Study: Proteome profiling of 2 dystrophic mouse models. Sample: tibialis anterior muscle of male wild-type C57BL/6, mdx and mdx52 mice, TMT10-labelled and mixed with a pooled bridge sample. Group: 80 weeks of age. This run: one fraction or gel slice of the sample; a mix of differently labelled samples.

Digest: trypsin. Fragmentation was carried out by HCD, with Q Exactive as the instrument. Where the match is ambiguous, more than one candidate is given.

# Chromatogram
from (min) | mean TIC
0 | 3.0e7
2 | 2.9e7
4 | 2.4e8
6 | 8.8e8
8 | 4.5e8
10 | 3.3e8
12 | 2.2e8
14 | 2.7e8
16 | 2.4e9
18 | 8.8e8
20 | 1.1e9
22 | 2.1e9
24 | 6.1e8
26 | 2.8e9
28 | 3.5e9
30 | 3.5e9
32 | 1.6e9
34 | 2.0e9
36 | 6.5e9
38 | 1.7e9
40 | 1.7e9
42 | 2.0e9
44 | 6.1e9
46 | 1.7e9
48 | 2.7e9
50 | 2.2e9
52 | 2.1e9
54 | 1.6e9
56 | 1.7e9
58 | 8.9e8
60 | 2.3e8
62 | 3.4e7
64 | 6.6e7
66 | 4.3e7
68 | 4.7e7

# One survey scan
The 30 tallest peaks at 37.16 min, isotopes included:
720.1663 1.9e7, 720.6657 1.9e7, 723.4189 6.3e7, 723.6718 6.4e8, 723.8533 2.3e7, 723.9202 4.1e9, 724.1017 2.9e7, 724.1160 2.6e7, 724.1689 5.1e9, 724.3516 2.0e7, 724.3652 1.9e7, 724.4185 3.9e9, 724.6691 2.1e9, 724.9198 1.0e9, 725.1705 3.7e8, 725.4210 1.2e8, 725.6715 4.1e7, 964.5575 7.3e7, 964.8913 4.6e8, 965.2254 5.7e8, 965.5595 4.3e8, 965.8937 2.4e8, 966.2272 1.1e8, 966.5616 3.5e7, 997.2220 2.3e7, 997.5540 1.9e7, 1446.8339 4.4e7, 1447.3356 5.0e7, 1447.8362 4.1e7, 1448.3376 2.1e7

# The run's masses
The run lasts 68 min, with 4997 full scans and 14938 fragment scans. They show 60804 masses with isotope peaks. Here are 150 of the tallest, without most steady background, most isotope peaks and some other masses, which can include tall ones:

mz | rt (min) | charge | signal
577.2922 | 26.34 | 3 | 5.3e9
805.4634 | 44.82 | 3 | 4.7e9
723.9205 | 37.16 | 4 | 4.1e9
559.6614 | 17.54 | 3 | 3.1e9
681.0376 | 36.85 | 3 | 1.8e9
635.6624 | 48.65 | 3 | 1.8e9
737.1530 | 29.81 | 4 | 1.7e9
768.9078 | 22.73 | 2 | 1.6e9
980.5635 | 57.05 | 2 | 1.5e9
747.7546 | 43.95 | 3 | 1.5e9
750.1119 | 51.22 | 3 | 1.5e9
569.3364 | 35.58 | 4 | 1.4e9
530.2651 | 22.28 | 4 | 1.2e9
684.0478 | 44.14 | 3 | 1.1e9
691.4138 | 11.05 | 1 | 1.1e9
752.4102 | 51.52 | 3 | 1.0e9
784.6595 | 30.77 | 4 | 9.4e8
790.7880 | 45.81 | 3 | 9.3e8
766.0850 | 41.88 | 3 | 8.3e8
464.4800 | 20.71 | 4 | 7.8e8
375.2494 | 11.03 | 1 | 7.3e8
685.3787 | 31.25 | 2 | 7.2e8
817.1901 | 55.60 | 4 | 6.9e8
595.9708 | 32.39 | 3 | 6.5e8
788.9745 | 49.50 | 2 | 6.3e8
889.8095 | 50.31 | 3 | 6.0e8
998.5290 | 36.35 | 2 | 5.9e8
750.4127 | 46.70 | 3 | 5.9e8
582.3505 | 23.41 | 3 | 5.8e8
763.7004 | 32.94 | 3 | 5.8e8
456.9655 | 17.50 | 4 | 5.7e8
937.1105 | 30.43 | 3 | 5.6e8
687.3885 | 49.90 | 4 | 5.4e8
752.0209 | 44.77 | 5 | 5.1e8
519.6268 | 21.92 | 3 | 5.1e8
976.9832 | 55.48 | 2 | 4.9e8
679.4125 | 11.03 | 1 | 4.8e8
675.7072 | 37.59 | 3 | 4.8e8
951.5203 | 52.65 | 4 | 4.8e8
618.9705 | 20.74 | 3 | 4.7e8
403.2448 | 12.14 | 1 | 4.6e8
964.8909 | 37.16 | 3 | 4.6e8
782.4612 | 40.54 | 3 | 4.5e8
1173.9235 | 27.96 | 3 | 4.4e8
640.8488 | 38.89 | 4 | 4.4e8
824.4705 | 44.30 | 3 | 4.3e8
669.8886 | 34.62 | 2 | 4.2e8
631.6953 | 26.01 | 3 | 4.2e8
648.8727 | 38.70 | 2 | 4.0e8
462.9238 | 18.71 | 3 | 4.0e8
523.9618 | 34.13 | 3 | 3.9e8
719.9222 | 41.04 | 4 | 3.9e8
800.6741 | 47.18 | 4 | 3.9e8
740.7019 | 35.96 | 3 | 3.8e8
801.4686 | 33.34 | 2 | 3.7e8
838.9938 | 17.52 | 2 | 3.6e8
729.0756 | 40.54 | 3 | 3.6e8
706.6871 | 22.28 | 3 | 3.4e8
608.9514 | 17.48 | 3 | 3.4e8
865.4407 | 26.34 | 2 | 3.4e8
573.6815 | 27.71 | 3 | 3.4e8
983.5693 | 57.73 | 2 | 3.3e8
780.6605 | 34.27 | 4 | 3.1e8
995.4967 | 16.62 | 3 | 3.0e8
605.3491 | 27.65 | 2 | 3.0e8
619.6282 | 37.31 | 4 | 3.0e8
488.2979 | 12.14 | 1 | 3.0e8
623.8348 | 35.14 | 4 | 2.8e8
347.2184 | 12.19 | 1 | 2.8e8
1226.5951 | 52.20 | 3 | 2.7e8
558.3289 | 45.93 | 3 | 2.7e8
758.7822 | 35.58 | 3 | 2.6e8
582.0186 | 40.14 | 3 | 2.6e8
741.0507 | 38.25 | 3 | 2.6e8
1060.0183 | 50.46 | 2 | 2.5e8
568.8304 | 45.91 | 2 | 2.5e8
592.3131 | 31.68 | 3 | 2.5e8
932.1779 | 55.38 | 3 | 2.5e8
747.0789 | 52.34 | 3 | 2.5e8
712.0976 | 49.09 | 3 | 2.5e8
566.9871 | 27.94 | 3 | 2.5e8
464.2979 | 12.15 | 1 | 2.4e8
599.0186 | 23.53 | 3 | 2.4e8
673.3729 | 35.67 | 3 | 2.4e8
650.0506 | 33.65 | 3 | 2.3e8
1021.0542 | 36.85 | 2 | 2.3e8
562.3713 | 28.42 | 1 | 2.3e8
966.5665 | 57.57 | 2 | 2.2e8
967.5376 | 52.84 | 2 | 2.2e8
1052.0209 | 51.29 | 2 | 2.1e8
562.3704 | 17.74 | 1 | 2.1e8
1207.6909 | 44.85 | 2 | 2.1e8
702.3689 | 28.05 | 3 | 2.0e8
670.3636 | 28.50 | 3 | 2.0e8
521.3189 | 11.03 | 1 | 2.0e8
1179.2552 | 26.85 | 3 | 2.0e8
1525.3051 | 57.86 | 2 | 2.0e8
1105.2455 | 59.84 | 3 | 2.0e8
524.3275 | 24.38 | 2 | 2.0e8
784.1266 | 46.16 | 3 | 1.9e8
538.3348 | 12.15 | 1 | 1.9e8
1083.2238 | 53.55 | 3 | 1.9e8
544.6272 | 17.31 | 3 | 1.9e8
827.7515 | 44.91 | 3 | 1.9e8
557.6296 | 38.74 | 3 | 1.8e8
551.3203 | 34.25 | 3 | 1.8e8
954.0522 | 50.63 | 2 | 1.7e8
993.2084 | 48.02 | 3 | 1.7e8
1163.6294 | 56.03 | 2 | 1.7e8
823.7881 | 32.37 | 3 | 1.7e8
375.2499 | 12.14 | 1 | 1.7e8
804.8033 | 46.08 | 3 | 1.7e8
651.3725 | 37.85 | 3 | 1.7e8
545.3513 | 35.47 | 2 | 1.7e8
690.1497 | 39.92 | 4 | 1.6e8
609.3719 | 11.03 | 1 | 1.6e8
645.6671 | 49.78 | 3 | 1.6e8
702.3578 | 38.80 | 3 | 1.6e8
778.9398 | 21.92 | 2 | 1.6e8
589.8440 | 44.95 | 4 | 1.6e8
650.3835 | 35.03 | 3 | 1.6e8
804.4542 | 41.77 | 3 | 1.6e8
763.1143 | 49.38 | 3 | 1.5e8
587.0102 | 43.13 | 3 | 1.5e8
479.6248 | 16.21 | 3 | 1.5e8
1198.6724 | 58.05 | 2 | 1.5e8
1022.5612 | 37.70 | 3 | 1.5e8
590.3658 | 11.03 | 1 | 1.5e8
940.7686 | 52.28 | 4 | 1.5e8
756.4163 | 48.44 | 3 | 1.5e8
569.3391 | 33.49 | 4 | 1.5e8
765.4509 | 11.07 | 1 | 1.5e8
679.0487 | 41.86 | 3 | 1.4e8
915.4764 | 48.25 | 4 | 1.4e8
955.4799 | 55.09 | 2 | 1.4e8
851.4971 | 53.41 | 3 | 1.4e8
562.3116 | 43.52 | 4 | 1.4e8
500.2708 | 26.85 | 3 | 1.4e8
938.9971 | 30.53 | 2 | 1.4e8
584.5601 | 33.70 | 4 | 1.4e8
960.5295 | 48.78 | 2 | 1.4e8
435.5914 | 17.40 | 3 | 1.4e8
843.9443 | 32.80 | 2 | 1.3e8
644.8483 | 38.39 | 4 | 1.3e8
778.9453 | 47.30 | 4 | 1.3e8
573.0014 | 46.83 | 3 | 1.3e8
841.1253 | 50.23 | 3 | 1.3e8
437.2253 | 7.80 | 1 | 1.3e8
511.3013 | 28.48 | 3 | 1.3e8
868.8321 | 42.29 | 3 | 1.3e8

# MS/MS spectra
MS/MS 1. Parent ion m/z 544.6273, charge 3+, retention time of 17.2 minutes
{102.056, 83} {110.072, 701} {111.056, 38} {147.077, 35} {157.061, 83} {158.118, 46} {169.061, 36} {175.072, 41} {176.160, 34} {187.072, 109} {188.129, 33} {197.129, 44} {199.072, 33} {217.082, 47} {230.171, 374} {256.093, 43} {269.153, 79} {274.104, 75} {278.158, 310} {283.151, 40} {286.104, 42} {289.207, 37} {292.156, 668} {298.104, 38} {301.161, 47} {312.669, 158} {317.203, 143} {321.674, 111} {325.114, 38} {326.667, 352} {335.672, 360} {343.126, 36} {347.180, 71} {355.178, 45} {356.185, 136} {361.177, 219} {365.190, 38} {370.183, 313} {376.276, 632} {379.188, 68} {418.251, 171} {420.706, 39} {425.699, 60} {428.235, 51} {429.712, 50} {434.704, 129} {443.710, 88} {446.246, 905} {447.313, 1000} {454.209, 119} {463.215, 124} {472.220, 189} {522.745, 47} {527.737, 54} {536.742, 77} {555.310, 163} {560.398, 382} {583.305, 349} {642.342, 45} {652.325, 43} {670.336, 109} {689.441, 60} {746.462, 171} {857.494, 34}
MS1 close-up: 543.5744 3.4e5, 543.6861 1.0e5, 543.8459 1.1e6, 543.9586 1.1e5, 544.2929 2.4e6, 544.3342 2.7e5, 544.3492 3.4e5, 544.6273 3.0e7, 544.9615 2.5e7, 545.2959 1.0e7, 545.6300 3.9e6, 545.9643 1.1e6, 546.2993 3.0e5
Peak annotations:
| m/z | ion |
|---|---|
| 376.276 | y1 +K[TMT6plex] |
| 447.313 | y2 +A |
| 560.398 | y3 +L |
| 689.441 | y4 +E |
| 746.462 | y5 +G |
| 317.203 | b1 +[TMT6plex]-S |
| 446.246 | b2 +E |
| 583.305 | b3 +H |
| 292.156 | b3^2+ |
| 670.336 | b4 +S |
| 335.672 | b4^2+ |
| 379.188 | b5^2+ +S |
| 443.710 | b6^2+ +E |
| 472.220 | b7^2+ +G |
| 536.742 | b8^2+ +E |
| 857.494 | y6-H2O |
| 428.235 | b2-H2O |
| 283.151 | b3-H2O^2+ |
| 652.325 | b4-H2O |
| 326.667 | b4-H2O^2+ |
| 370.183 | b5-H2O^2+ |
| 434.704 | b6-H2O^2+ |
| 463.215 | b7-H2O^2+ |
| 527.737 | b8-H2O^2+ |
| 289.207 | a1 |
| 418.251 | a2 |
| 555.310 | a3 |
| 642.342 | a4 |
| 147.077 | internal SS-CO |
| 157.061 | internal SS-H2O |
| 169.061 | internal EG-H2O |
| 175.072 | internal SS |
| 187.072 | internal EG |
| 199.072 | internal SE-H2O |
| 217.082 | internal SE |
| 256.093 | internal SEG-H2O |
| 274.104 | internal SEG |
| 102.056 | imm E |
| 110.072 | imm H |
| 230.171 | whole tag |
Best candidate: [TMT6plex]-SEHSSEGELAK[TMT6plex], very strong

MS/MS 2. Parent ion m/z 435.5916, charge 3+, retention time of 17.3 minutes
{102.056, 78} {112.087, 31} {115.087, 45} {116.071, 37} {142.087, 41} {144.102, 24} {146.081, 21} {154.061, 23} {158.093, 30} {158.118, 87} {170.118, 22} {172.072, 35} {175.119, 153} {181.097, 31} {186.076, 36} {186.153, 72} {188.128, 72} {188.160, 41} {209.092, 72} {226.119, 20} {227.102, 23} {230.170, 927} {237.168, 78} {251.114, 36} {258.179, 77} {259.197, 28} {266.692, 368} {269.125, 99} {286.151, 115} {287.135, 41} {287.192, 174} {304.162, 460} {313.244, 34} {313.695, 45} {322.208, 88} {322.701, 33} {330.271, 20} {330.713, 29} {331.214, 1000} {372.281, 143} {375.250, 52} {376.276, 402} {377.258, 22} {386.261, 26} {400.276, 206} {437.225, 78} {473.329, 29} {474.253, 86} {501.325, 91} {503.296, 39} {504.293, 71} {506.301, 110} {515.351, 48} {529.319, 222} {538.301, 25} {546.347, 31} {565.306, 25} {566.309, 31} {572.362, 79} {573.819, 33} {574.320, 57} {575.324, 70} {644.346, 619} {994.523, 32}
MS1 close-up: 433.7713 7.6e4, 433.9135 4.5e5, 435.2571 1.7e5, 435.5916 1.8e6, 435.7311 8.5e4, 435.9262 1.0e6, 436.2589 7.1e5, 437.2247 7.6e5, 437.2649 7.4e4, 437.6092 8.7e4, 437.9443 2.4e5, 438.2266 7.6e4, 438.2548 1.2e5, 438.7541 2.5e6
Peak annotations:
| m/z | ion |
|---|---|
| 376.276 | y1 +K[TMT6plex] |
| 266.692 | y2^2+ +R |
| 331.214 | y3^2+ +E |
| 287.192 | b1 +[TMT6plex]-G |
| 400.276 | b2 +L |
| 529.319 | b3 +E |
| 644.346 | b4 +D |
| 515.351 | y2-NH3 |
| 258.179 | y2-NH3^2+ |
| 322.208 | y3-H2O^2+ |
| 322.701 | y3-NH3^2+ |
| 259.197 | a1 |
| 372.281 | a2 |
| 501.325 | a3 |
| 286.151 | internal ER |
| 102.056 | imm E |
| 112.087 | imm R-NH3 |
| 230.170 | whole tag |
Best candidate: [TMT6plex]-GLEDERK[TMT6plex], very strong

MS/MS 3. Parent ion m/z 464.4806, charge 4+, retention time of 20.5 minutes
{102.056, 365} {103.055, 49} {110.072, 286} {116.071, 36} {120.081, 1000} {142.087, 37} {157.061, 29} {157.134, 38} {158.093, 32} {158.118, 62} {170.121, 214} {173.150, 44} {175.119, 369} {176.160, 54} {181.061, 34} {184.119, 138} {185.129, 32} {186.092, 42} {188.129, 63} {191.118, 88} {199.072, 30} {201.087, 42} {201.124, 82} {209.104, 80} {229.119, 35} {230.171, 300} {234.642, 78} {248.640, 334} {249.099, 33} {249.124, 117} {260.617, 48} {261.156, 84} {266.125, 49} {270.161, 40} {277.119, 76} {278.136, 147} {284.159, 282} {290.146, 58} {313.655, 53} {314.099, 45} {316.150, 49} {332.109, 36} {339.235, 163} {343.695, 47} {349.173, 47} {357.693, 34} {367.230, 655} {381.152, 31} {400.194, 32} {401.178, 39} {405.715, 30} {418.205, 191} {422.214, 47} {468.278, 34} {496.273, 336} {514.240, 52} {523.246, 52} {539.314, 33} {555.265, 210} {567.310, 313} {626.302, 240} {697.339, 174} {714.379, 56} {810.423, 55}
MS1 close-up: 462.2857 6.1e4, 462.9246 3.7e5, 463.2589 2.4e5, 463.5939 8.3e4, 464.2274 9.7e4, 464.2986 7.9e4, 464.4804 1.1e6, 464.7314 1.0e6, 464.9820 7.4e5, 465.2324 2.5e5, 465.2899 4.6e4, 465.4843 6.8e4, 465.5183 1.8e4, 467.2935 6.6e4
Peak annotations:
| m/z | ion |
|---|---|
| 175.119 | y1 +R |
| 290.146 | y2 +D |
| 418.205 | y3 +Q |
| 555.265 | y4 +H |
| 278.136 | y4^2+ |
| 626.302 | y5 +A |
| 313.655 | y5^2+ |
| 697.339 | y6 +A |
| 349.173 | y6^2+ |
| 810.423 | y7 +L |
| 405.715 | y7^2+ |
| 367.230 | b1 +[TMT6plex]-H |
| 184.119 | b1^2+ |
| 496.273 | b2 +E |
| 248.640 | b2^2+ |
| 567.310 | b3 +A |
| 284.159 | b3^2+ |
| 714.379 | b4 +F |
| 357.693 | b4^2+ |
| 422.214 | b5^2+ +E |
| 523.246 | b7^2+ +SD |
| 158.093 | y1-NH3 |
| 400.194 | y3-H2O |
| 401.178 | y3-NH3 |
| 514.240 | b7-H2O^2+ |
| 339.235 | a1 |
| 468.278 | a2 |
| 539.314 | a3 |
| 157.134 | internal LA-CO |
| 185.129 | internal LA |
| 201.087 | internal EA |
| 201.124 | internal DL-CO |
| 209.104 | internal AH |
| 229.119 | internal DL |
| 249.124 | internal FE-CO |
| 266.125 | internal HQ |
| 277.119 | internal FE |
| 314.099 | internal ESD-H2O |
| 316.150 | internal SDL |
| 332.109 | internal ESD |
| 381.152 | internal HQD |
| 102.056 | imm E |
| 110.072 | imm H |
| 120.081 | imm F |
| 230.171 | whole tag |
Best candidate: [TMT6plex]-HEAFESDLAAHQDR, very strong

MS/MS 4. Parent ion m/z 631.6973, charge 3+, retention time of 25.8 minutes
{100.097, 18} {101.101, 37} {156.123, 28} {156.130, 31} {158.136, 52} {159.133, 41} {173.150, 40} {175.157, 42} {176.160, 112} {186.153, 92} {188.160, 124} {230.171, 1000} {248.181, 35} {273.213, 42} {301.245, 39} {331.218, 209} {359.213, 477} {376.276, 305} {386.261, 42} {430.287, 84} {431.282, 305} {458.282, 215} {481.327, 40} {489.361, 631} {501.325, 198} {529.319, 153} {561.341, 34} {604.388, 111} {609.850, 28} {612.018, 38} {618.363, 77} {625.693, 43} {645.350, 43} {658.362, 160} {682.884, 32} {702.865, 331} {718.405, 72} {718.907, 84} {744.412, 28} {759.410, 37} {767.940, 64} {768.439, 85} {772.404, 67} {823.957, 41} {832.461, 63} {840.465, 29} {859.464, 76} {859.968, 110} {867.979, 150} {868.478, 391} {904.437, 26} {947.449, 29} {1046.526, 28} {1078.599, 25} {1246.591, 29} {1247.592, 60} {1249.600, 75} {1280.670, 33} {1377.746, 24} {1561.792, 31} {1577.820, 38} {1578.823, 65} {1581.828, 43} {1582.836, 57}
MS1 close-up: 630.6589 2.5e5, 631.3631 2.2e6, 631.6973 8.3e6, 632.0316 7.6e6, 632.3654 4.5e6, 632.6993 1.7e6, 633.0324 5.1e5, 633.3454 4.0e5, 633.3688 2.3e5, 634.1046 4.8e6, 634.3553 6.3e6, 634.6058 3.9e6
Peak annotations:
| m/z | ion |
|---|---|
| 376.276 | y1 +K[TMT6plex] |
| 489.361 | y2 +I |
| 604.388 | y3 +D |
| 481.327 | y4^2+ +K[TMT6plex] |
| 561.341 | y5^2+ +C[Carbamidomethyl] |
| 618.363 | y6^2+ +N |
| 682.884 | y7^2+ +E |
| 718.405 | y8^2+ +A |
| 767.940 | y9^2+ +V |
| 359.213 | b1 +[TMT6plex]-E |
| 458.282 | b2 +V |
| 529.319 | b3 +A |
| 658.362 | b4 +E |
| 772.404 | b5 +N |
| 645.350 | b7^2+ +C[Carbamidomethyl]K[TMT6plex] |
| 702.865 | b8^2+ +D |
| 759.410 | b9^2+ +I |
| 609.850 | y6-NH3^2+ |
| 331.218 | a1 |
| 430.287 | a2 |
| 501.325 | a3 |
| 744.412 | a5 |
| 625.693 | precursor-H2O^3+ |
| 230.171 | whole tag |
| 718.907 | y8^2+ M+1 |
| 768.439 | y9^2+ M+1 |
Best candidate: [TMT6plex]-EVAENC[Carbamidomethyl]K[TMT6plex]DIK[TMT6plex], very strong

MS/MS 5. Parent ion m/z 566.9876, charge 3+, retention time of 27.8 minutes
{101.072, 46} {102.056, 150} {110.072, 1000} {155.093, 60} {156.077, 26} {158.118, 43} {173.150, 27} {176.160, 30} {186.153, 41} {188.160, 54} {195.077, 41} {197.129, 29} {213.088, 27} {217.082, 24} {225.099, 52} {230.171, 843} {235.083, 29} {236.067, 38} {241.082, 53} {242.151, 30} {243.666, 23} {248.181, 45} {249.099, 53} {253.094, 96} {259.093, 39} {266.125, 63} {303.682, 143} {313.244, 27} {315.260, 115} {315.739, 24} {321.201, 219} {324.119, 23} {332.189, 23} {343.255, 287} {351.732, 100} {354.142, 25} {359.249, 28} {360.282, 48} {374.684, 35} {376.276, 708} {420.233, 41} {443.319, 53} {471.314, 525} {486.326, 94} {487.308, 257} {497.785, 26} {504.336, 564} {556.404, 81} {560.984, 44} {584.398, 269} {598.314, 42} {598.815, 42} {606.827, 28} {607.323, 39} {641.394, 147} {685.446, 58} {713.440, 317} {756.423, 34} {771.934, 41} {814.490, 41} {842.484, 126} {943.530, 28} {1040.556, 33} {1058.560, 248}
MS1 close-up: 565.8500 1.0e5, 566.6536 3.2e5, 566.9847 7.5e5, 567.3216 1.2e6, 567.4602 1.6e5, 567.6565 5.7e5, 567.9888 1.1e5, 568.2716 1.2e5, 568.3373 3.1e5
Peak annotations:
| m/z | ion |
|---|---|
| 376.276 | y1 +K[TMT6plex] |
| 504.336 | y2 +Q |
| 641.394 | y3 +H |
| 321.201 | y3^2+ |
| 756.423 | y4 +D |
| 343.255 | b1 +[TMT6plex]-L |
| 471.314 | b2 +Q |
| 584.398 | b3 +L |
| 713.440 | b4 +E |
| 842.484 | b5 +E |
| 943.530 | b6 +T |
| 1058.560 | b7 +D |
| 598.314 | b8^2+ +H |
| 359.249 | y1-NH3 |
| 486.326 | y2-H2O |
| 487.308 | y2-NH3 |
| 420.233 | y5-H2O^2+ |
| 1040.556 | b7-H2O |
| 315.260 | a1 |
| 443.319 | a2 |
| 556.404 | a3 |
| 685.446 | a4 |
| 814.490 | a5 |
| 560.984 | precursor-H2O^3+ |
| 217.082 | internal TD |
| 225.099 | internal DH-CO |
| 241.082 | internal EE-H2O |
| 242.151 | internal QL |
| 253.094 | internal DH |
| 259.093 | internal EE |
| 266.125 | internal HQ |
| 354.142 | internal TDH |
| 101.072 | imm Q |
| 102.056 | imm E |
| 110.072 | imm H |
| 230.171 | whole tag |
| 598.815 | b8^2+ M+1 |
Best candidate: [TMT6plex]-LQLEETDHQK[TMT6plex], very strong

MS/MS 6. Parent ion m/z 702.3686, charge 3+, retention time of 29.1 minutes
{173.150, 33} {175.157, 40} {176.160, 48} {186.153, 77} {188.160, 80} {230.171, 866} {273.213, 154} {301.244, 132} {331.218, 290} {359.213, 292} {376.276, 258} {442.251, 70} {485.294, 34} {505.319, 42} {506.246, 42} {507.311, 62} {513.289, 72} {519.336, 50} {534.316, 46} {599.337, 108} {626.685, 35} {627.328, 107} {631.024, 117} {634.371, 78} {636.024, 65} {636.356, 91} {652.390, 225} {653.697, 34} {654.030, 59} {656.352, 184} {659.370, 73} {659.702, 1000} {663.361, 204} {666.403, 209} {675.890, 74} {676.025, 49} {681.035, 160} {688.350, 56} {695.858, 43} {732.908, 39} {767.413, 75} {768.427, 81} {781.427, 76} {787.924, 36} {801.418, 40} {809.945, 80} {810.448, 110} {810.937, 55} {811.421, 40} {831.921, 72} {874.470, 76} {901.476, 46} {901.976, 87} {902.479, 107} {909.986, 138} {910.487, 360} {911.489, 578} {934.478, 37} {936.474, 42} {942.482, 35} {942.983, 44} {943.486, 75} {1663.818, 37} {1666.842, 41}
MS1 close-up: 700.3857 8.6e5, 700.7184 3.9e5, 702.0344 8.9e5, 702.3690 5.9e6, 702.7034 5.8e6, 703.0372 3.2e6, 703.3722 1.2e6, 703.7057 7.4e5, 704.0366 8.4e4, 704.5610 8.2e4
Peak annotations:
| m/z | ion |
|---|---|
| 376.276 | y1 +K[TMT6plex] |
| 505.319 | y2 +E |
| 652.390 | y3 +F |
| 781.427 | y4 +E |
| 910.487 | y5 +E |
| 634.371 | y6^2+ +K[TMT6plex] |
| 359.213 | b1 +[TMT6plex]-E |
| 506.246 | b2 +M[Oxidation] |
| 442.251 | b2-CH4SO |
| 513.289 | b3-CH4SO |
| 627.328 | b4-CH4SO |
| 331.218 | a1 |
| 681.035 | precursor-CH4SO^3+ |
| 230.171 | whole tag |
Best candidate: [TMT6plex]-EM[Oxidation]ANM[Oxidation]K[TMT6plex]EEFEK[TMT6plex], very strong

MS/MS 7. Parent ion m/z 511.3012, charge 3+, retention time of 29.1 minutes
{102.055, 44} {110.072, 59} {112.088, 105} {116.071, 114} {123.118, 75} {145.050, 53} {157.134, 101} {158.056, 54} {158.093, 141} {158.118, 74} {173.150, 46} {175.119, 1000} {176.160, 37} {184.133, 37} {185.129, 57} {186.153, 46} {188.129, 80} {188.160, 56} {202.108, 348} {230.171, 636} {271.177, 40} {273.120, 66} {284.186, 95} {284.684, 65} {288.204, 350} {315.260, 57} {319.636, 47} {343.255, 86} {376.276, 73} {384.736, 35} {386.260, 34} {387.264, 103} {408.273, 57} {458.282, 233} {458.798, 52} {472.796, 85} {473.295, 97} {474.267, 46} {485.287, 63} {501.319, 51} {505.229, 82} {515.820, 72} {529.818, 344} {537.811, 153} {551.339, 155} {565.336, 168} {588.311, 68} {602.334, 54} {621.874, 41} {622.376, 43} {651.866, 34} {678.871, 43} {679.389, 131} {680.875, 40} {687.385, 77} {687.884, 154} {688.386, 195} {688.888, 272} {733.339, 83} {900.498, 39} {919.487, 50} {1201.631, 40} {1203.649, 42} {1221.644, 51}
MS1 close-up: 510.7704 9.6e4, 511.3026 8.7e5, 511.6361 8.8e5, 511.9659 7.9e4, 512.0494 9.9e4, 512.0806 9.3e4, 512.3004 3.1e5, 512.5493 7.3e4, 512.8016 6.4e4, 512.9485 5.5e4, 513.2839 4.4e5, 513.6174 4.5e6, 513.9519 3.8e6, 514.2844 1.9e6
Peak annotations:
| m/z | ion |
|---|---|
| 175.119 | y1 +R |
| 474.267 | y4 +AID |
| 588.311 | y5 +N |
| 537.811 | y7^2+ +K[TMT6plex]E |
| 343.255 | b1 +[TMT6plex]-L |
| 458.282 | b2 +D |
| 408.273 | b3^2+ +K[TMT6plex] |
| 472.796 | b4^2+ +E |
| 529.818 | b5^2+ +N |
| 565.336 | b6^2+ +A |
| 621.874 | b7^2+ +I |
| 679.389 | b8^2+ +D |
| 158.093 | y1-NH3 |
| 273.120 | y2-NH3 |
| 315.260 | a1 |
| 602.334 | internal DK[TMT6plex]E |
| 102.055 | imm E |
| 112.088 | imm R-NH3 |
| 230.171 | whole tag |
| 473.295 | b4^2+ M+1 |
| 622.376 | b7^2+ M+1 |
Best candidate: [TMT6plex]-LDK[TMT6plex]ENAIDR, weak; else [TMT6plex]-LDK[TMT6plex]ENALDR, weak
I/L variants: identical fragment masses.

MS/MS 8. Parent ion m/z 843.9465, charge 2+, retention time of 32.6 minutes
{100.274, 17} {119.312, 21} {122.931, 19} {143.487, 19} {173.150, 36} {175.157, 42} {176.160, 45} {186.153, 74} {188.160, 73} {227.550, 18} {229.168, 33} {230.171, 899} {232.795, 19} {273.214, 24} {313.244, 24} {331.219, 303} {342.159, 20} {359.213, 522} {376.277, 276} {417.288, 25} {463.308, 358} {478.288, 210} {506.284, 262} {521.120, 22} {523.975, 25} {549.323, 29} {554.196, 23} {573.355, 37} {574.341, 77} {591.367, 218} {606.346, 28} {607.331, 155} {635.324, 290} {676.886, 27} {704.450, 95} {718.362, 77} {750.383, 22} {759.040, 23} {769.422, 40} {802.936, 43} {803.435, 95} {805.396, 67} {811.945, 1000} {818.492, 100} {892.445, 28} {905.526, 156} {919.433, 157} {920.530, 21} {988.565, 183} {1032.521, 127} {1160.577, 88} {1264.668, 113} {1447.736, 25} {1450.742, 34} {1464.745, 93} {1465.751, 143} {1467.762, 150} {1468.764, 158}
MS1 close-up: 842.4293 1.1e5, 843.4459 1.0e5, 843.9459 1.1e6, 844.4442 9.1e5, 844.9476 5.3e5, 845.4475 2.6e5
Peak annotations:
| m/z | ion |
|---|---|
| 376.277 | y1 +K[TMT6plex] |
| 463.308 | y2 +S |
| 591.367 | y3 +Q |
| 704.450 | y4 +L |
| 818.492 | y5 +N |
| 905.526 | y6 +S |
| 359.213 | b1 +[TMT6plex]-E |
| 506.284 | b2 +F |
| 635.324 | b3 +E |
| 573.355 | y3-H2O |
| 574.341 | y3-NH3 |
| 988.565 | y7-CH4SO |
| 1264.668 | y9-CH4SO |
| 718.362 | b4-CH4SO |
| 805.396 | b5-CH4SO |
| 919.433 | b6-CH4SO |
| 1032.521 | b7-CH4SO |
| 1160.577 | b8-CH4SO |
| 331.219 | a1 |
| 478.288 | a2 |
| 607.331 | a3 |
| 811.945 | precursor-CH4SO^2+ |
| 230.171 | whole tag |
Best candidate: [TMT6plex]-EFEM[Oxidation]SNLQSK[TMT6plex], very strong

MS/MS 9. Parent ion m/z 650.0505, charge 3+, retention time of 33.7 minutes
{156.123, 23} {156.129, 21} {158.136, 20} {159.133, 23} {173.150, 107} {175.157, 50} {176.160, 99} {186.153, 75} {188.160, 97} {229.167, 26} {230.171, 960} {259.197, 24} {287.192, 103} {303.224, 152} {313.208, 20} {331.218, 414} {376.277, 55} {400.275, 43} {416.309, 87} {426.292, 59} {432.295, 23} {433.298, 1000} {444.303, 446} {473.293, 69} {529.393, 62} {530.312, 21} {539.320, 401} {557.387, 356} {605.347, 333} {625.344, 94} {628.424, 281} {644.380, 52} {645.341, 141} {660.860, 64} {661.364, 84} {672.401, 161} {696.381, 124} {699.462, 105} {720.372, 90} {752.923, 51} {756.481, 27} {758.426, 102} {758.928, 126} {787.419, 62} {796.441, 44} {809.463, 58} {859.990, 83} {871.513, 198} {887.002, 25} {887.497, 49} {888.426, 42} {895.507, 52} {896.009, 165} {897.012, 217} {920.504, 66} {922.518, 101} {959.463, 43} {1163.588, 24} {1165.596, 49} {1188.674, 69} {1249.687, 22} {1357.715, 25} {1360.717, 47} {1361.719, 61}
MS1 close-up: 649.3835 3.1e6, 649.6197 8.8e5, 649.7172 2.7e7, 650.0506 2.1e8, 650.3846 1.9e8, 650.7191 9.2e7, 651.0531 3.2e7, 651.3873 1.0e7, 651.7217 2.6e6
Peak annotations:
| m/z | ion |
|---|---|
| 376.277 | y1 +K[TMT6plex] |
| 433.298 | y2 +G |
| 605.347 | y4 +GD |
| 720.372 | y5 +D |
| 539.320 | y6^2+ +K[TMT6plex] |
| 1249.687 | y8 +GD |
| 625.344 | y8^2+ |
| 660.860 | y9^2+ +A |
| 696.381 | y10^2+ +A |
| 752.923 | y11^2+ +L |
| 809.463 | y12^2+ +L |
| 331.218 | b1 +[TMT6plex]-T |
| 444.303 | b2 +L |
| 557.387 | b3 +L |
| 628.424 | b4 +A |
| 699.462 | b5 +A |
| 756.481 | b6 +G |
| 871.513 | b7 +D |
| 672.401 | b9^2+ +K[TMT6plex]D |
| 758.426 | b11^2+ +GD |
| 530.312 | y3-H2O |
| 426.292 | b2-H2O |
| 303.224 | a1 |
| 416.309 | a2 |
| 529.393 | a3 |
| 644.380 | precursor-NH3^3+ |
| 473.293 | internal DK[TMT6plex] |
| 645.341 | internal GDK[TMT6plex]D |
| 230.171 | whole tag |
| 661.364 | y9^2+ M+1 |
| 758.928 | b11^2+ M+1 |
Best candidate: [TMT6plex]-TLLAAGDK[TMT6plex]DGDGK[TMT6plex], very strong

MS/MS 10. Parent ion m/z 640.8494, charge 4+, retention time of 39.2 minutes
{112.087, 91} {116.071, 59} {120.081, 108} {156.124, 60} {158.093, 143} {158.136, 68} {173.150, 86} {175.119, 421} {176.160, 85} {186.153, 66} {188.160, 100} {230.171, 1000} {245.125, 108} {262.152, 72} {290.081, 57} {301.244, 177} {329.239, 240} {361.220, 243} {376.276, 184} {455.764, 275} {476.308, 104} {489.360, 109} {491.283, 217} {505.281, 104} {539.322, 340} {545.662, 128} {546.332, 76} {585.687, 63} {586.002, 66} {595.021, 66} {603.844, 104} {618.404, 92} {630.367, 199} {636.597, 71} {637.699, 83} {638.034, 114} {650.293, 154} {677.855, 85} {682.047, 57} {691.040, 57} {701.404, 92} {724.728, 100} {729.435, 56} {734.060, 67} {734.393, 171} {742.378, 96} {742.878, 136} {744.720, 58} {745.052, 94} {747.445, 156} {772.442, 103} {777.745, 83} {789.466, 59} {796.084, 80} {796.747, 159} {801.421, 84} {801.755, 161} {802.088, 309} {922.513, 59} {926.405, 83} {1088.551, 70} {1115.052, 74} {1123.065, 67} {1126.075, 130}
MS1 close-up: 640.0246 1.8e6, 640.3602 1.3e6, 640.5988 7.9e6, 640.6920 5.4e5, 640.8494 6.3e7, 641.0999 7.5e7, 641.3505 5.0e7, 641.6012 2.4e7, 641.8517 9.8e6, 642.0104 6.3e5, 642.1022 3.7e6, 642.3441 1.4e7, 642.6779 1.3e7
Peak annotations:
| m/z | ion |
|---|---|
| 175.119 | y1 +R |
| 262.152 | y2 +S |
| 361.220 | y3 +V |
| 650.293 | y5 +C[Carbamidomethyl]E |
| 926.405 | y7 +FE |
| 677.855 | y9^2+ +AK[TMT6plex] |
| 742.378 | y10^2+ +E |
| 744.720 | y14^3+ |
| 329.239 | b1 +[TMT6plex]-V |
| 476.308 | b2 +F |
| 539.322 | b5^2+ +EK[TMT6plex]D |
| 603.844 | b6^2+ +E |
| 545.662 | b8^3+ +AK[TMT6plex] |
| 637.699 | b10^3+ +FE |
| 691.040 | b11^3+ +C[Carbamidomethyl] |
| 734.060 | b12^3+ +E |
| 796.084 | b14^3+ +VS |
| 158.093 | y1-NH3 |
| 245.125 | y2-NH3 |
| 301.244 | a1 |
| 636.597 | precursor-NH3^4+ |
| 112.087 | imm R-NH3 |
| 120.081 | imm F |
| 230.171 | whole tag |
| 638.034 | b10^3+ M+1 |
| 734.393 | b12^3+ M+1 |
| 742.878 | y10^2+ M+1 |
| 745.052 | y14^3+ M+1 |
Best candidate: [TMT6plex]-VFEK[TMT6plex]DEAK[TMT6plex]FEC[Carbamidomethyl]EVSR, very strong

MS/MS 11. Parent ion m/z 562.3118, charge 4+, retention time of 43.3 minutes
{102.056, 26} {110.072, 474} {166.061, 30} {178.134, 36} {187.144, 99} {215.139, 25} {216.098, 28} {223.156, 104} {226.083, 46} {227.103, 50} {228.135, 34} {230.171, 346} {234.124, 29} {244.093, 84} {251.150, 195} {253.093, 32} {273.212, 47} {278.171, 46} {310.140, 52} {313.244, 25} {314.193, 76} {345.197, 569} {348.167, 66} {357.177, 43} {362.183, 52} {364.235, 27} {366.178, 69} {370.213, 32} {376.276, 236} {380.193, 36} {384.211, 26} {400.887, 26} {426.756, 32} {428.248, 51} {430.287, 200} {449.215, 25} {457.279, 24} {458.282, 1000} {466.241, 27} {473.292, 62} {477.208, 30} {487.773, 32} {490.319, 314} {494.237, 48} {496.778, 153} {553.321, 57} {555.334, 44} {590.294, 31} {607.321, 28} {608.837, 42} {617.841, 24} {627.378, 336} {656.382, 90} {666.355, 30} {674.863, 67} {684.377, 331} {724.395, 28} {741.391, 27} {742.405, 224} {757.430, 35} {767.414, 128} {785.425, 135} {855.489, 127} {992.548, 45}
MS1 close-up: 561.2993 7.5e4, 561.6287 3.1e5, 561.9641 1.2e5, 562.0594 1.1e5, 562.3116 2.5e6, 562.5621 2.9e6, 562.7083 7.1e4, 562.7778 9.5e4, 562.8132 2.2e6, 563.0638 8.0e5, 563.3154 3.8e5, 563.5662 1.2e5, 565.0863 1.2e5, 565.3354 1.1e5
Peak annotations:
| m/z | ion |
|---|---|
| 376.276 | y1 +K[TMT6plex] |
| 490.319 | y2 +N |
| 627.378 | y3 +H |
| 314.193 | y3^2+ |
| 742.405 | y4 +D |
| 855.489 | y5 +L |
| 428.248 | y5^2+ |
| 992.548 | y6 +H |
| 496.778 | y6^2+ |
| 553.321 | y7^2+ +L |
| 617.841 | y8^2+ +E |
| 674.863 | y9^2+ +N |
| 345.197 | b1 +[TMT6plex]-D |
| 458.282 | b2 +L |
| 555.334 | b3 +P |
| 684.377 | b4 +E |
| 785.425 | b5 +T |
| 473.292 | y2-NH3 |
| 724.395 | y4-H2O |
| 487.773 | y6-H2O^2+ |
| 608.837 | y8-H2O^2+ |
| 767.414 | b5-H2O |
| 430.287 | a2 |
| 656.382 | a4 |
| 757.430 | a5 |
| 187.144 | internal TL-CO |
| 215.139 | internal TL |
| 216.098 | internal NE-CO |
| 223.156 | internal LH-CO |
| 226.083 | internal NE-H2O |
| 227.103 | internal PE |
| 228.135 | internal LN |
| 244.093 | internal NE |
| 251.150 | internal LH |
| 253.093 | internal DH |
| 357.177 | internal LNE |
| 362.183 | internal ELH-H2O |
| 364.235 | internal LHL |
| 366.178 | internal HLD |
| 380.193 | internal ELH |
| 494.237 | internal NELH |
| 102.056 | imm E |
| 110.072 | imm H |
| 230.171 | whole tag |
Best candidate: [TMT6plex]-DLPETLNELHLDHNK[TMT6plex], very strong

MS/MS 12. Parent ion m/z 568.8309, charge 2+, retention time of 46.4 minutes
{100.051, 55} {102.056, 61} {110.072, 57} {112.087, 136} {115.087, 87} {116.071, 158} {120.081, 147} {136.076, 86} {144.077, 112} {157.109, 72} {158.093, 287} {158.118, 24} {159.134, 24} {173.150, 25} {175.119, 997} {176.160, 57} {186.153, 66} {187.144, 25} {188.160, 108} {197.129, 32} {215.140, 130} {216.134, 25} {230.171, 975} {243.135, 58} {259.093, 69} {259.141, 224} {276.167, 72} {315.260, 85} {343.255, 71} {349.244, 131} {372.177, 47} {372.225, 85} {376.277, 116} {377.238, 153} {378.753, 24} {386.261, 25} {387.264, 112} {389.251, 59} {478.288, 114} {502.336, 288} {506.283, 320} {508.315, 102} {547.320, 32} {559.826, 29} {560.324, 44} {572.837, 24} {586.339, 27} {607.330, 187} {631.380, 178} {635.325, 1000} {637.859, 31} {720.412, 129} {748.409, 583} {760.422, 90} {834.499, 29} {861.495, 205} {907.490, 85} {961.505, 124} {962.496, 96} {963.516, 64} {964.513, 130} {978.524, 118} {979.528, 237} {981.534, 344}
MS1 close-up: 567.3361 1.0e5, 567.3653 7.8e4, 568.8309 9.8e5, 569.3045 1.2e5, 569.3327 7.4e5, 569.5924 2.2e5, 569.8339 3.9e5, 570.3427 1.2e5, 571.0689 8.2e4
Peak annotations:
| m/z | ion |
|---|---|
| 175.119 | y1 +R |
| 276.167 | y2 +T |
| 389.251 | y3 +L |
| 502.336 | y4 +I |
| 631.380 | y5 +E |
| 760.422 | y6 +E |
| 377.238 | b1 +[TMT6plex]-F |
| 506.283 | b2 +E |
| 635.325 | b3 +E |
| 748.409 | b4 +I |
| 861.495 | b5 +L |
| 157.109 | y1-H2O |
| 158.093 | y1-NH3 |
| 259.141 | y2-NH3 |
| 372.225 | y3-NH3 |
| 349.244 | a1 |
| 478.288 | a2 |
| 607.330 | a3 |
| 720.412 | a4 |
| 559.826 | precursor-H2O^2+ |
| 187.144 | internal LT-CO |
| 197.129 | internal LT-H2O |
| 215.140 | internal LT |
| 243.135 | internal EI |
| 259.093 | internal EE |
| 372.177 | internal EEI |
| 102.056 | imm E |
| 112.087 | imm R-NH3 |
| 120.081 | imm F |
| 230.171 | whole tag |
Best candidate: [TMT6plex]-FEEILTR, very strong

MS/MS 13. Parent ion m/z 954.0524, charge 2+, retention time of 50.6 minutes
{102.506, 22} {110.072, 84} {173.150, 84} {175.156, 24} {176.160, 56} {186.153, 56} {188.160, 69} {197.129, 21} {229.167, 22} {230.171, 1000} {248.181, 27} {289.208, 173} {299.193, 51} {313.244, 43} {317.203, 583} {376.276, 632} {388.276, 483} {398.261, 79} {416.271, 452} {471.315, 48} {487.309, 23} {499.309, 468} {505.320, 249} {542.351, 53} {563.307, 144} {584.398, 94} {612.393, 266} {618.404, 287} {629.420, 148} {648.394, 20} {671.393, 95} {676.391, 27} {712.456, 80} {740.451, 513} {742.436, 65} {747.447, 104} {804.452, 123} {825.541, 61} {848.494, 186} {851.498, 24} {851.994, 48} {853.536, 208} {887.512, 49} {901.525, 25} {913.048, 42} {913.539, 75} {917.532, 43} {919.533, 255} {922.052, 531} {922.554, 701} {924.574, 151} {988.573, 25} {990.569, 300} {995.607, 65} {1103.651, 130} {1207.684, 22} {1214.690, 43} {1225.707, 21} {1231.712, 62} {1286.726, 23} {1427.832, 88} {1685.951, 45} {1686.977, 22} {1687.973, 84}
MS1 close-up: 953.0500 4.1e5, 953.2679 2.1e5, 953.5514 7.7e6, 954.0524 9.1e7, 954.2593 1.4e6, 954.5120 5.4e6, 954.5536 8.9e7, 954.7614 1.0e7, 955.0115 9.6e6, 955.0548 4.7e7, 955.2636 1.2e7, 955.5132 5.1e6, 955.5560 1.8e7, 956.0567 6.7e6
Peak annotations:
| m/z | ion |
|---|---|
| 376.276 | y1 +K[TMT6plex] |
| 505.320 | y2 +E |
| 618.404 | y3 +L |
| 747.447 | y4 +E |
| 848.494 | y5 +T |
| 919.533 | y6 +A |
| 990.569 | y7 +A |
| 1103.651 | y8 +I |
| 1231.712 | y9 +Q |
| 317.203 | b1 +[TMT6plex]-S |
| 416.271 | b2 +V |
| 563.307 | b3 +M[Oxidation] |
| 676.391 | b4 +L |
| 804.452 | b5 +Q |
| 917.532 | b6 +I |
| 988.573 | b7 +A |
| 487.309 | y2-H2O |
| 901.525 | y6-H2O |
| 1214.690 | y9-NH3 |
| 1427.832 | y11-CH4SO |
| 398.261 | b2-H2O |
| 499.309 | b3-CH4SO |
| 612.393 | b4-CH4SO |
| 740.451 | b5-CH4SO |
| 853.536 | b6-CH4SO |
| 924.574 | b7-CH4SO |
| 995.607 | b8-CH4SO |
| 1225.707 | b10-CH4SO |
| 289.208 | a1 |
| 388.276 | a2 |
| 648.394 | a4 |
| 922.052 | precursor-CH4SO^2+ |
| 230.171 | whole tag |
| 922.554 | precursor-CH4SO^2+ M+1 |
Best candidate: [TMT6plex]-SVM[Oxidation]LQIAATELEK[TMT6plex], very strong

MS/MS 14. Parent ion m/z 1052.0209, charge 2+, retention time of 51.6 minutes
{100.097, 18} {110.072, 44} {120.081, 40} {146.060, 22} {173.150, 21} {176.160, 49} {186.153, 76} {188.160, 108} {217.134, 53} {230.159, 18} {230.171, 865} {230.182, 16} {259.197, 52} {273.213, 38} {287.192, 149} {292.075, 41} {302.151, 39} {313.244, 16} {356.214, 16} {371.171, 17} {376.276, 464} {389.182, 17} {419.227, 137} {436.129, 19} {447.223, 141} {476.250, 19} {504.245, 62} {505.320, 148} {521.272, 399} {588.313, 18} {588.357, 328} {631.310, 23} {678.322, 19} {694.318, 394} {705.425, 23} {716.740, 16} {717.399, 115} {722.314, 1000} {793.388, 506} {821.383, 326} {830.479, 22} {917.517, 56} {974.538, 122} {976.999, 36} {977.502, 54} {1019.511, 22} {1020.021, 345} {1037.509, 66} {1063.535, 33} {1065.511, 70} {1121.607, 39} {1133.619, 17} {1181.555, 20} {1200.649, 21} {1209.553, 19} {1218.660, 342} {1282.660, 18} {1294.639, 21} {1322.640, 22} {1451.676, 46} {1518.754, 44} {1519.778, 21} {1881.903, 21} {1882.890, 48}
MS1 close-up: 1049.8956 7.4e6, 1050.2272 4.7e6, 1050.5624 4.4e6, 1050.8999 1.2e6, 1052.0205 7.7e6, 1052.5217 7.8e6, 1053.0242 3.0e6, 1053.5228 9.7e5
Peak annotations:
| m/z | ion |
|---|---|
| 376.276 | y1 +K[TMT6plex] |
| 505.320 | y2 +E |
| 1282.660 | y9 |
| 287.192 | b1 +[TMT6plex]-G |
| 447.223 | b2 +C[Carbamidomethyl] |
| 504.245 | b3 +G |
| 722.314 | b4 +W[Dioxidation] |
| 821.383 | b5 +V |
| 1065.511 | b7 +PF |
| 1209.553 | b9 +GS |
| 1322.640 | b10 +L |
| 1451.676 | b11 +E |
| 588.357 | y3-CH4SO |
| 717.399 | y4-CH4SO |
| 830.479 | y5-CH4SO |
| 917.517 | y6-CH4SO |
| 974.538 | y7-CH4SO |
| 1121.607 | y8-CH4SO |
| 1218.660 | y9-CH4SO |
| 259.197 | a1 |
| 419.227 | a2 |
| 476.250 | a3 |
| 694.318 | a4 |
| 793.388 | a5 |
| 1037.509 | a7 |
| 1181.555 | a9 |
| 1294.639 | a10 |
| 1020.021 | precursor-CH4SO^2+ |
| 302.151 | internal PFG |
| 389.182 | internal PFGS |
| 436.129 | internal C[Carbamidomethyl]GW[Dioxidation] |
| 631.310 | internal PFGSLE |
| 120.081 | imm F |
| 230.171 | whole tag |
Best candidate: [TMT6plex]-GC[Carbamidomethyl]GW[Dioxidation]VPFGSLEM[Oxidation]EK[TMT6plex], strong

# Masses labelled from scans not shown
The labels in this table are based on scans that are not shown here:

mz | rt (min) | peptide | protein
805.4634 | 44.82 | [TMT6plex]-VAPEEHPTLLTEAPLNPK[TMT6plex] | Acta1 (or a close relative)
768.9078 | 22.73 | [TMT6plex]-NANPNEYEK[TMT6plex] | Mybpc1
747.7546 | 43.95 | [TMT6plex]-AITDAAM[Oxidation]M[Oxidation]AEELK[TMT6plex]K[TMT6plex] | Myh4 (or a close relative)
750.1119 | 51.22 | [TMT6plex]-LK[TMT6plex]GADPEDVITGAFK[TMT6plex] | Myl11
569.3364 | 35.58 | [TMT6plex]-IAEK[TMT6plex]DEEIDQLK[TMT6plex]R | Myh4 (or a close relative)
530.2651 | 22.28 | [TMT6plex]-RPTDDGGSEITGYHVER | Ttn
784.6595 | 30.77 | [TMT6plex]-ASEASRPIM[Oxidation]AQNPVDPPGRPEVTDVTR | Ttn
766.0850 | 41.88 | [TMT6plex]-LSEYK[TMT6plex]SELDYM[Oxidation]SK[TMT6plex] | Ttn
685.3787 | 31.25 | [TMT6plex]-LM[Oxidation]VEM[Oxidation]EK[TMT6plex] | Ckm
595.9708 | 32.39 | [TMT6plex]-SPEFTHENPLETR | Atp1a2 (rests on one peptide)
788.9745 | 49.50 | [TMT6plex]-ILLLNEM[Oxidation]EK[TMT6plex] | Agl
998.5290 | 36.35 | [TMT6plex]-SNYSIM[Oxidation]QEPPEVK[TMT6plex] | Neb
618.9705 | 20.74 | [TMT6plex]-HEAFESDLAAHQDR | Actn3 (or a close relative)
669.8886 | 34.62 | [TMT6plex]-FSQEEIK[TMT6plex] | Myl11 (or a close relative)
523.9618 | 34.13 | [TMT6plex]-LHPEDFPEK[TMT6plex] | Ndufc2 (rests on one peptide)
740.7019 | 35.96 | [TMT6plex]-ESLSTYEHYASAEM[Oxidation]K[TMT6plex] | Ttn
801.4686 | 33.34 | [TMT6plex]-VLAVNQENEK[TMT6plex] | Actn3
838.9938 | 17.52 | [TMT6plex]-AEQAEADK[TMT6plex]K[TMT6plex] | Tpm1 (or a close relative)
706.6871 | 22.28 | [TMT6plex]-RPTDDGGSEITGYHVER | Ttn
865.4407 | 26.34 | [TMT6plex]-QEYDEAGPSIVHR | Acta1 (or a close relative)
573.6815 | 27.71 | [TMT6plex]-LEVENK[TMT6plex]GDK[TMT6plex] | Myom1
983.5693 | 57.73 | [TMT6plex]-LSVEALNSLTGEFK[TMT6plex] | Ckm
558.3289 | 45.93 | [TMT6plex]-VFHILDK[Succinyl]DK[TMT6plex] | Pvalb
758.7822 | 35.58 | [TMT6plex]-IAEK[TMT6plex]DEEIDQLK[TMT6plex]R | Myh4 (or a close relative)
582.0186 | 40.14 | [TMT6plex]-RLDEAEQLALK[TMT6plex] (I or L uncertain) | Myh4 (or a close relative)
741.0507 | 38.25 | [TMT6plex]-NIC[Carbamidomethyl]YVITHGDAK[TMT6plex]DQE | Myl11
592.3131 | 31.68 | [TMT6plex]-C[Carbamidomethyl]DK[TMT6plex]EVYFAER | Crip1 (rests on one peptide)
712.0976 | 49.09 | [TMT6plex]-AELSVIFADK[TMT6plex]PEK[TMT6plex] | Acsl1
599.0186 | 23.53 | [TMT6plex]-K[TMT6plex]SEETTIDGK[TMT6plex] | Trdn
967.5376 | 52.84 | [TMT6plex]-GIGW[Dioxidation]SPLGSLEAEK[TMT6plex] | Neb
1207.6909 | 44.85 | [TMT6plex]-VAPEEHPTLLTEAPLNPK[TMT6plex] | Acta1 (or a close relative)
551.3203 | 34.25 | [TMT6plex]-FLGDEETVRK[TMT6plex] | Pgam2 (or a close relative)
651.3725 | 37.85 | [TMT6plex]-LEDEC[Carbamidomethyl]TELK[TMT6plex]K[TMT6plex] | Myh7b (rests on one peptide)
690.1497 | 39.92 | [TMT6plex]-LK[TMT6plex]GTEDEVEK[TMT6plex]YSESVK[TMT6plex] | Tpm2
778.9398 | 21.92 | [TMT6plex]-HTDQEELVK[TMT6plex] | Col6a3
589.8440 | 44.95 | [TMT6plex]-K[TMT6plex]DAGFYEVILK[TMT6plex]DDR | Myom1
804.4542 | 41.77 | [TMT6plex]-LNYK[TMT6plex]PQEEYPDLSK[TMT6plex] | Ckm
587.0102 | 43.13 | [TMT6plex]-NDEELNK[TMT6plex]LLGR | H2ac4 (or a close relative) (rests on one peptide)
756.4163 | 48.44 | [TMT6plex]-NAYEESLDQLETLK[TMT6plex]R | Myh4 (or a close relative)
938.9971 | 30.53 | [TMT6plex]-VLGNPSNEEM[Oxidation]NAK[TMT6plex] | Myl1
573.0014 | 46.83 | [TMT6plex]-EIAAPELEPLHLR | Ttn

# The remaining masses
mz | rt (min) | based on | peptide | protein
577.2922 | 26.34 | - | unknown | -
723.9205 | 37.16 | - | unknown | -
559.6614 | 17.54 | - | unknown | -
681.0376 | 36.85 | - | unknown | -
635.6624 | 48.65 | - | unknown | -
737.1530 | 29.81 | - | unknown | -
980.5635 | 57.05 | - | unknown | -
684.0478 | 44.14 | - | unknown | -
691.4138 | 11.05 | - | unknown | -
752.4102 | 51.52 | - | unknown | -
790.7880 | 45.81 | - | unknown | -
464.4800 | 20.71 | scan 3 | [TMT6plex]-HEAFESDLAAHQDR | Actn3 (or a close relative)
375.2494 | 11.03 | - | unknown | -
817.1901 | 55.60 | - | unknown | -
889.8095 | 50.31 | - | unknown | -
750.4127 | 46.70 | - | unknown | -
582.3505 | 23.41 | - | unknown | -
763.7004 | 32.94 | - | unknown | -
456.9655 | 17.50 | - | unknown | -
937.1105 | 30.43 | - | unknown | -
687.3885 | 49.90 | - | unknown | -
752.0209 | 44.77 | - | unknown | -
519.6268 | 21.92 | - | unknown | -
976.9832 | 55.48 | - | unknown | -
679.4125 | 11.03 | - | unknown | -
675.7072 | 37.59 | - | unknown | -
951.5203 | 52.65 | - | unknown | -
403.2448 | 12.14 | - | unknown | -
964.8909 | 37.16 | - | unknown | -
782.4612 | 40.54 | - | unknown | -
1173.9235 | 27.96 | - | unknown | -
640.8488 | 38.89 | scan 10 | [TMT6plex]-VFEK[TMT6plex]DEAK[TMT6plex]FEC[Carbamidomethyl]EVSR | Ttn
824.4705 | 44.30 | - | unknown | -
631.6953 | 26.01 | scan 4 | [TMT6plex]-EVAENC[Carbamidomethyl]K[TMT6plex]DIK[TMT6plex] | Idh3a
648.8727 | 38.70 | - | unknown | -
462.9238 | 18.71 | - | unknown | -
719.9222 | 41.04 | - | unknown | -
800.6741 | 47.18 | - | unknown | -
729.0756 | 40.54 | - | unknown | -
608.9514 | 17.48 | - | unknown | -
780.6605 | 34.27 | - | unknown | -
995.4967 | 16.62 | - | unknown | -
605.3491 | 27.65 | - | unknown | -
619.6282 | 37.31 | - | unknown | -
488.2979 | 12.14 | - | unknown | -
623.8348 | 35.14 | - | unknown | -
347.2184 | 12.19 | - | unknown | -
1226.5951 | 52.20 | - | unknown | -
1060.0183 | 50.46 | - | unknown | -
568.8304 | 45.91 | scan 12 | [TMT6plex]-FEEILTR | Ckm
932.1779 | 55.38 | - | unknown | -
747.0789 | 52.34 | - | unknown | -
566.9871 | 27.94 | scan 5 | [TMT6plex]-LQLEETDHQK[TMT6plex] | Plec
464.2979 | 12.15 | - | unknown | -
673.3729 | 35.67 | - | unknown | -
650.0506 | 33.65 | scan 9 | [TMT6plex]-TLLAAGDK[TMT6plex]DGDGK[TMT6plex] | Pvalb
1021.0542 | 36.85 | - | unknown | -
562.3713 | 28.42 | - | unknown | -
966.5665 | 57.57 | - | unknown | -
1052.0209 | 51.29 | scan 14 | [TMT6plex]-GC[Carbamidomethyl]GW[Dioxidation]VPFGSLEM[Oxidation]EK[TMT6plex] | Neb
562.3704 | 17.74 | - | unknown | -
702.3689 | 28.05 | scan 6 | [TMT6plex]-EM[Oxidation]ANM[Oxidation]K[TMT6plex]EEFEK[TMT6plex] | Myh1
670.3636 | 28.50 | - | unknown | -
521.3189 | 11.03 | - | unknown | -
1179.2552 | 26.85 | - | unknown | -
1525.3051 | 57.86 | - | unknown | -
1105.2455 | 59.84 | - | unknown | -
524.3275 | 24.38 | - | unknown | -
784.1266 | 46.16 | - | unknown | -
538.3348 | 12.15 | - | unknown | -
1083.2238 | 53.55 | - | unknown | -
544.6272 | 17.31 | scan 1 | [TMT6plex]-SEHSSEGELAK[TMT6plex] | Bsg
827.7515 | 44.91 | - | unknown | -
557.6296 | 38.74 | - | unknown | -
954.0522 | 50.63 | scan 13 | [TMT6plex]-SVM[Oxidation]LQIAATELEK[TMT6plex] | Tnni2
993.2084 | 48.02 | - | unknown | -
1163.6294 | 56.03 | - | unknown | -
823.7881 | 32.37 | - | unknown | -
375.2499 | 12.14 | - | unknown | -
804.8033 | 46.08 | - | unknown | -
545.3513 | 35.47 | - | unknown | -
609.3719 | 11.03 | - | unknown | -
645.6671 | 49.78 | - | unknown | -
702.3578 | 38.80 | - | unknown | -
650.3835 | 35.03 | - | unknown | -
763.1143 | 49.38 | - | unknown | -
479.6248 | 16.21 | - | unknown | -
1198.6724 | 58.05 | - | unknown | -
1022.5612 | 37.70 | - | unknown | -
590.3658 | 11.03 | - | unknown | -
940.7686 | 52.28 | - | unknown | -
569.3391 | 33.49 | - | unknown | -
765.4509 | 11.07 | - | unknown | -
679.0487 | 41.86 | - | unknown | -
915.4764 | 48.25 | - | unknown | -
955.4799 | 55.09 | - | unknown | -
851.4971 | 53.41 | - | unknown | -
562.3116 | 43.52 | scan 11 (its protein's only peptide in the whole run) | [TMT6plex]-DLPETLNELHLDHNK[TMT6plex] | Bgn (rests on one peptide)
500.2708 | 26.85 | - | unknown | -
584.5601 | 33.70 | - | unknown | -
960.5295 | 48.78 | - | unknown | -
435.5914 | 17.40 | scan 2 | [TMT6plex]-GLEDERK[TMT6plex] | Uqcrh
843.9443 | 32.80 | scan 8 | [TMT6plex]-EFEM[Oxidation]SNLQSK[TMT6plex] | Myh4 (or a close relative)
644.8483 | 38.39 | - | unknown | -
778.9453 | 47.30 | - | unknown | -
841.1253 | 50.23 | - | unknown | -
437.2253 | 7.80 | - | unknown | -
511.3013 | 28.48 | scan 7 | [TMT6plex]-LDK[TMT6plex]ENAIDR (I or L uncertain) | Tpm1 (or a close relative)
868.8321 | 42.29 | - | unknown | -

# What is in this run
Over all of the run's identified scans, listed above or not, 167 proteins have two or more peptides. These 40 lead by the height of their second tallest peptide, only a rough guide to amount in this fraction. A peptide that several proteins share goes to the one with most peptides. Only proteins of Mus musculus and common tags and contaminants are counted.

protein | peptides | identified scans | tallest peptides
Myosin-4 (Myh4, Q5SX39) | 75 | 130 | 1.5e9 1.4e9 2.6e8
Titin (Ttn, A2ASS6) | 184 | 224 | 1.2e9 9.4e8 8.3e8
Myosin regulatory light chain 11 (Myl11, P97457) | 13 | 28 | 1.5e9 4.2e8 2.6e8
Alpha-actinin-3 (Actn3, O88990) | 24 | 41 | 7.8e8 3.7e8 5.7e7
Actin, alpha skeletal muscle (Acta1, P68134) (or a close relative) | 14 | 46 | 4.7e9 3.4e8 1.3e8
Creatine kinase M-type (Ckm, P07310) | 10 | 20 | 7.2e8 3.3e8 2.5e8
Parvalbumin alpha (Pvalb, P32848) | 5 | 12 | 2.7e8 2.3e8 1.8e7
Nebulin (Neb, A0A571BF58) | 64 | 89 | 5.9e8 2.2e8 2.1e8
Myomesin-1 (Myom1, Q62234) | 14 | 17 | 3.4e8 1.6e8 1.2e8
Myosin light chain 1/3, skeletal muscle isoform (Myl1, P05977) | 9 | 14 | 8.2e8 1.4e8 9.1e7
Tropomyosin alpha-1 chain (Tpm1, P58771) | 29 | 55 | 3.6e8 1.3e8 1.2e8
Myosin-1 (Myh1, Q5SX40) | 28 | 42 | 2.0e8 1.2e8 5.5e7
Tropomyosin beta chain (Tpm2, P58774) | 16 | 24 | 1.6e8 1.0e8 5.2e7
Phosphoglycerate mutase 2 (Pgam2, O70250) | 3 | 6 | 1.8e8 9.3e7 1.5e6
Fructose-bisphosphate aldolase A (Aldoa, P05064) | 9 | 12 | 6.9e7 4.6e7 2.8e7
Glycogen phosphorylase, muscle form (Pygm, Q9WUB3) | 19 | 23 | 9.9e7 3.9e7 3.3e7
Sarcoplasmic/endoplasmic reticulum calcium ATPase 1 (Atp2a1, Q8R429) | 15 | 20 | 8.0e7 3.7e7 3.6e7
Annexin A6 (Anxa6, P14824) | 7 | 9 | 9.4e7 3.4e7 5.9e6
Alpha-actinin-2 (Actn2, Q9JI91) | 15 | 17 | 4.8e7 3.1e7 1.4e7
Pyruvate dehydrogenase E1 component subunit alpha, somatic form, mitochondrial (Pdha1, P35486) | 4 | 5 | 4.4e7 2.6e7 3.2e6
Beta-enolase (Eno3, P21550) | 12 | 16 | 9.1e7 2.4e7 1.2e7
Tropomyosin alpha-4 chain (Tpm4, Q6IRU2) | 2 | 4 | 2.8e7 2.2e7
Malate dehydrogenase, mitochondrial (Mdh2, P08249) | 5 | 5 | 9.9e7 2.1e7 8.9e6
Troponin T, fast skeletal muscle (Tnnt3, Q9QZ47) | 9 | 13 | 3.8e7 2.0e7 2.0e7
Albumin (Alb, P07724) | 11 | 12 | 3.8e7 2.0e7 1.9e7
Calsequestrin-1 (Casq1, O09165) | 8 | 9 | 4.1e7 2.0e7 7.2e6
Myosin-binding protein C, slow-type (Mybpc1, Q6P6L5) | 12 | 15 | 1.6e9 1.9e7 8.9e6
Myosin-binding protein C, fast-type (Mybpc2, Q5XKE0) | 12 | 14 | 6.9e8 1.9e7 1.1e7
Ryanodine receptor 1 (Ryr1, E9PZQ0) | 9 | 10 | 2.8e7 1.8e7 5.3e6
Myosin-binding protein H (Mybph, P70402) | 2 | 2 | 1.8e7 1.8e7
Troponin C, skeletal muscle (Tnnc2, P20801) | 7 | 8 | 5.3e7 1.6e7 1.3e7
Glyceraldehyde-3-phosphate dehydrogenase (Gapdh, P16858) | 3 | 4 | 1.8e7 1.6e7 1.2e7
L-lactate dehydrogenase A chain (Ldha, P06151) | 6 | 6 | 2.0e7 1.5e7 3.9e6
AHNAK nucleoprotein (Ahnak, E9Q616) | 5 | 6 | 2.6e7 1.5e7 1.2e7
Triadin (Trdn, E9Q9K5) | 3 | 7 | 2.4e8 1.3e7 6.6e6
Plectin (Plec, Q9QXS1) | 19 | 21 | 2.5e8 1.2e7 9.6e6
Ribosome-binding protein 1 (Rrbp1, Q99PL5) | 2 | 3 | 1.8e7 1.2e7
Glycogen debranching enzyme (Agl, F8VPN4) | 4 | 8 | 6.3e8 1.1e7 4.6e6
Ubiquitin carboxyl-terminal hydrolase 5 (Usp5, P56399) | 2 | 3 | 4.1e7 1.0e7
Phosphorylase b kinase regulatory subunit beta (Phkb, Q7TSH2) | 3 | 3 | 2.1e7 9.8e6 1.3e6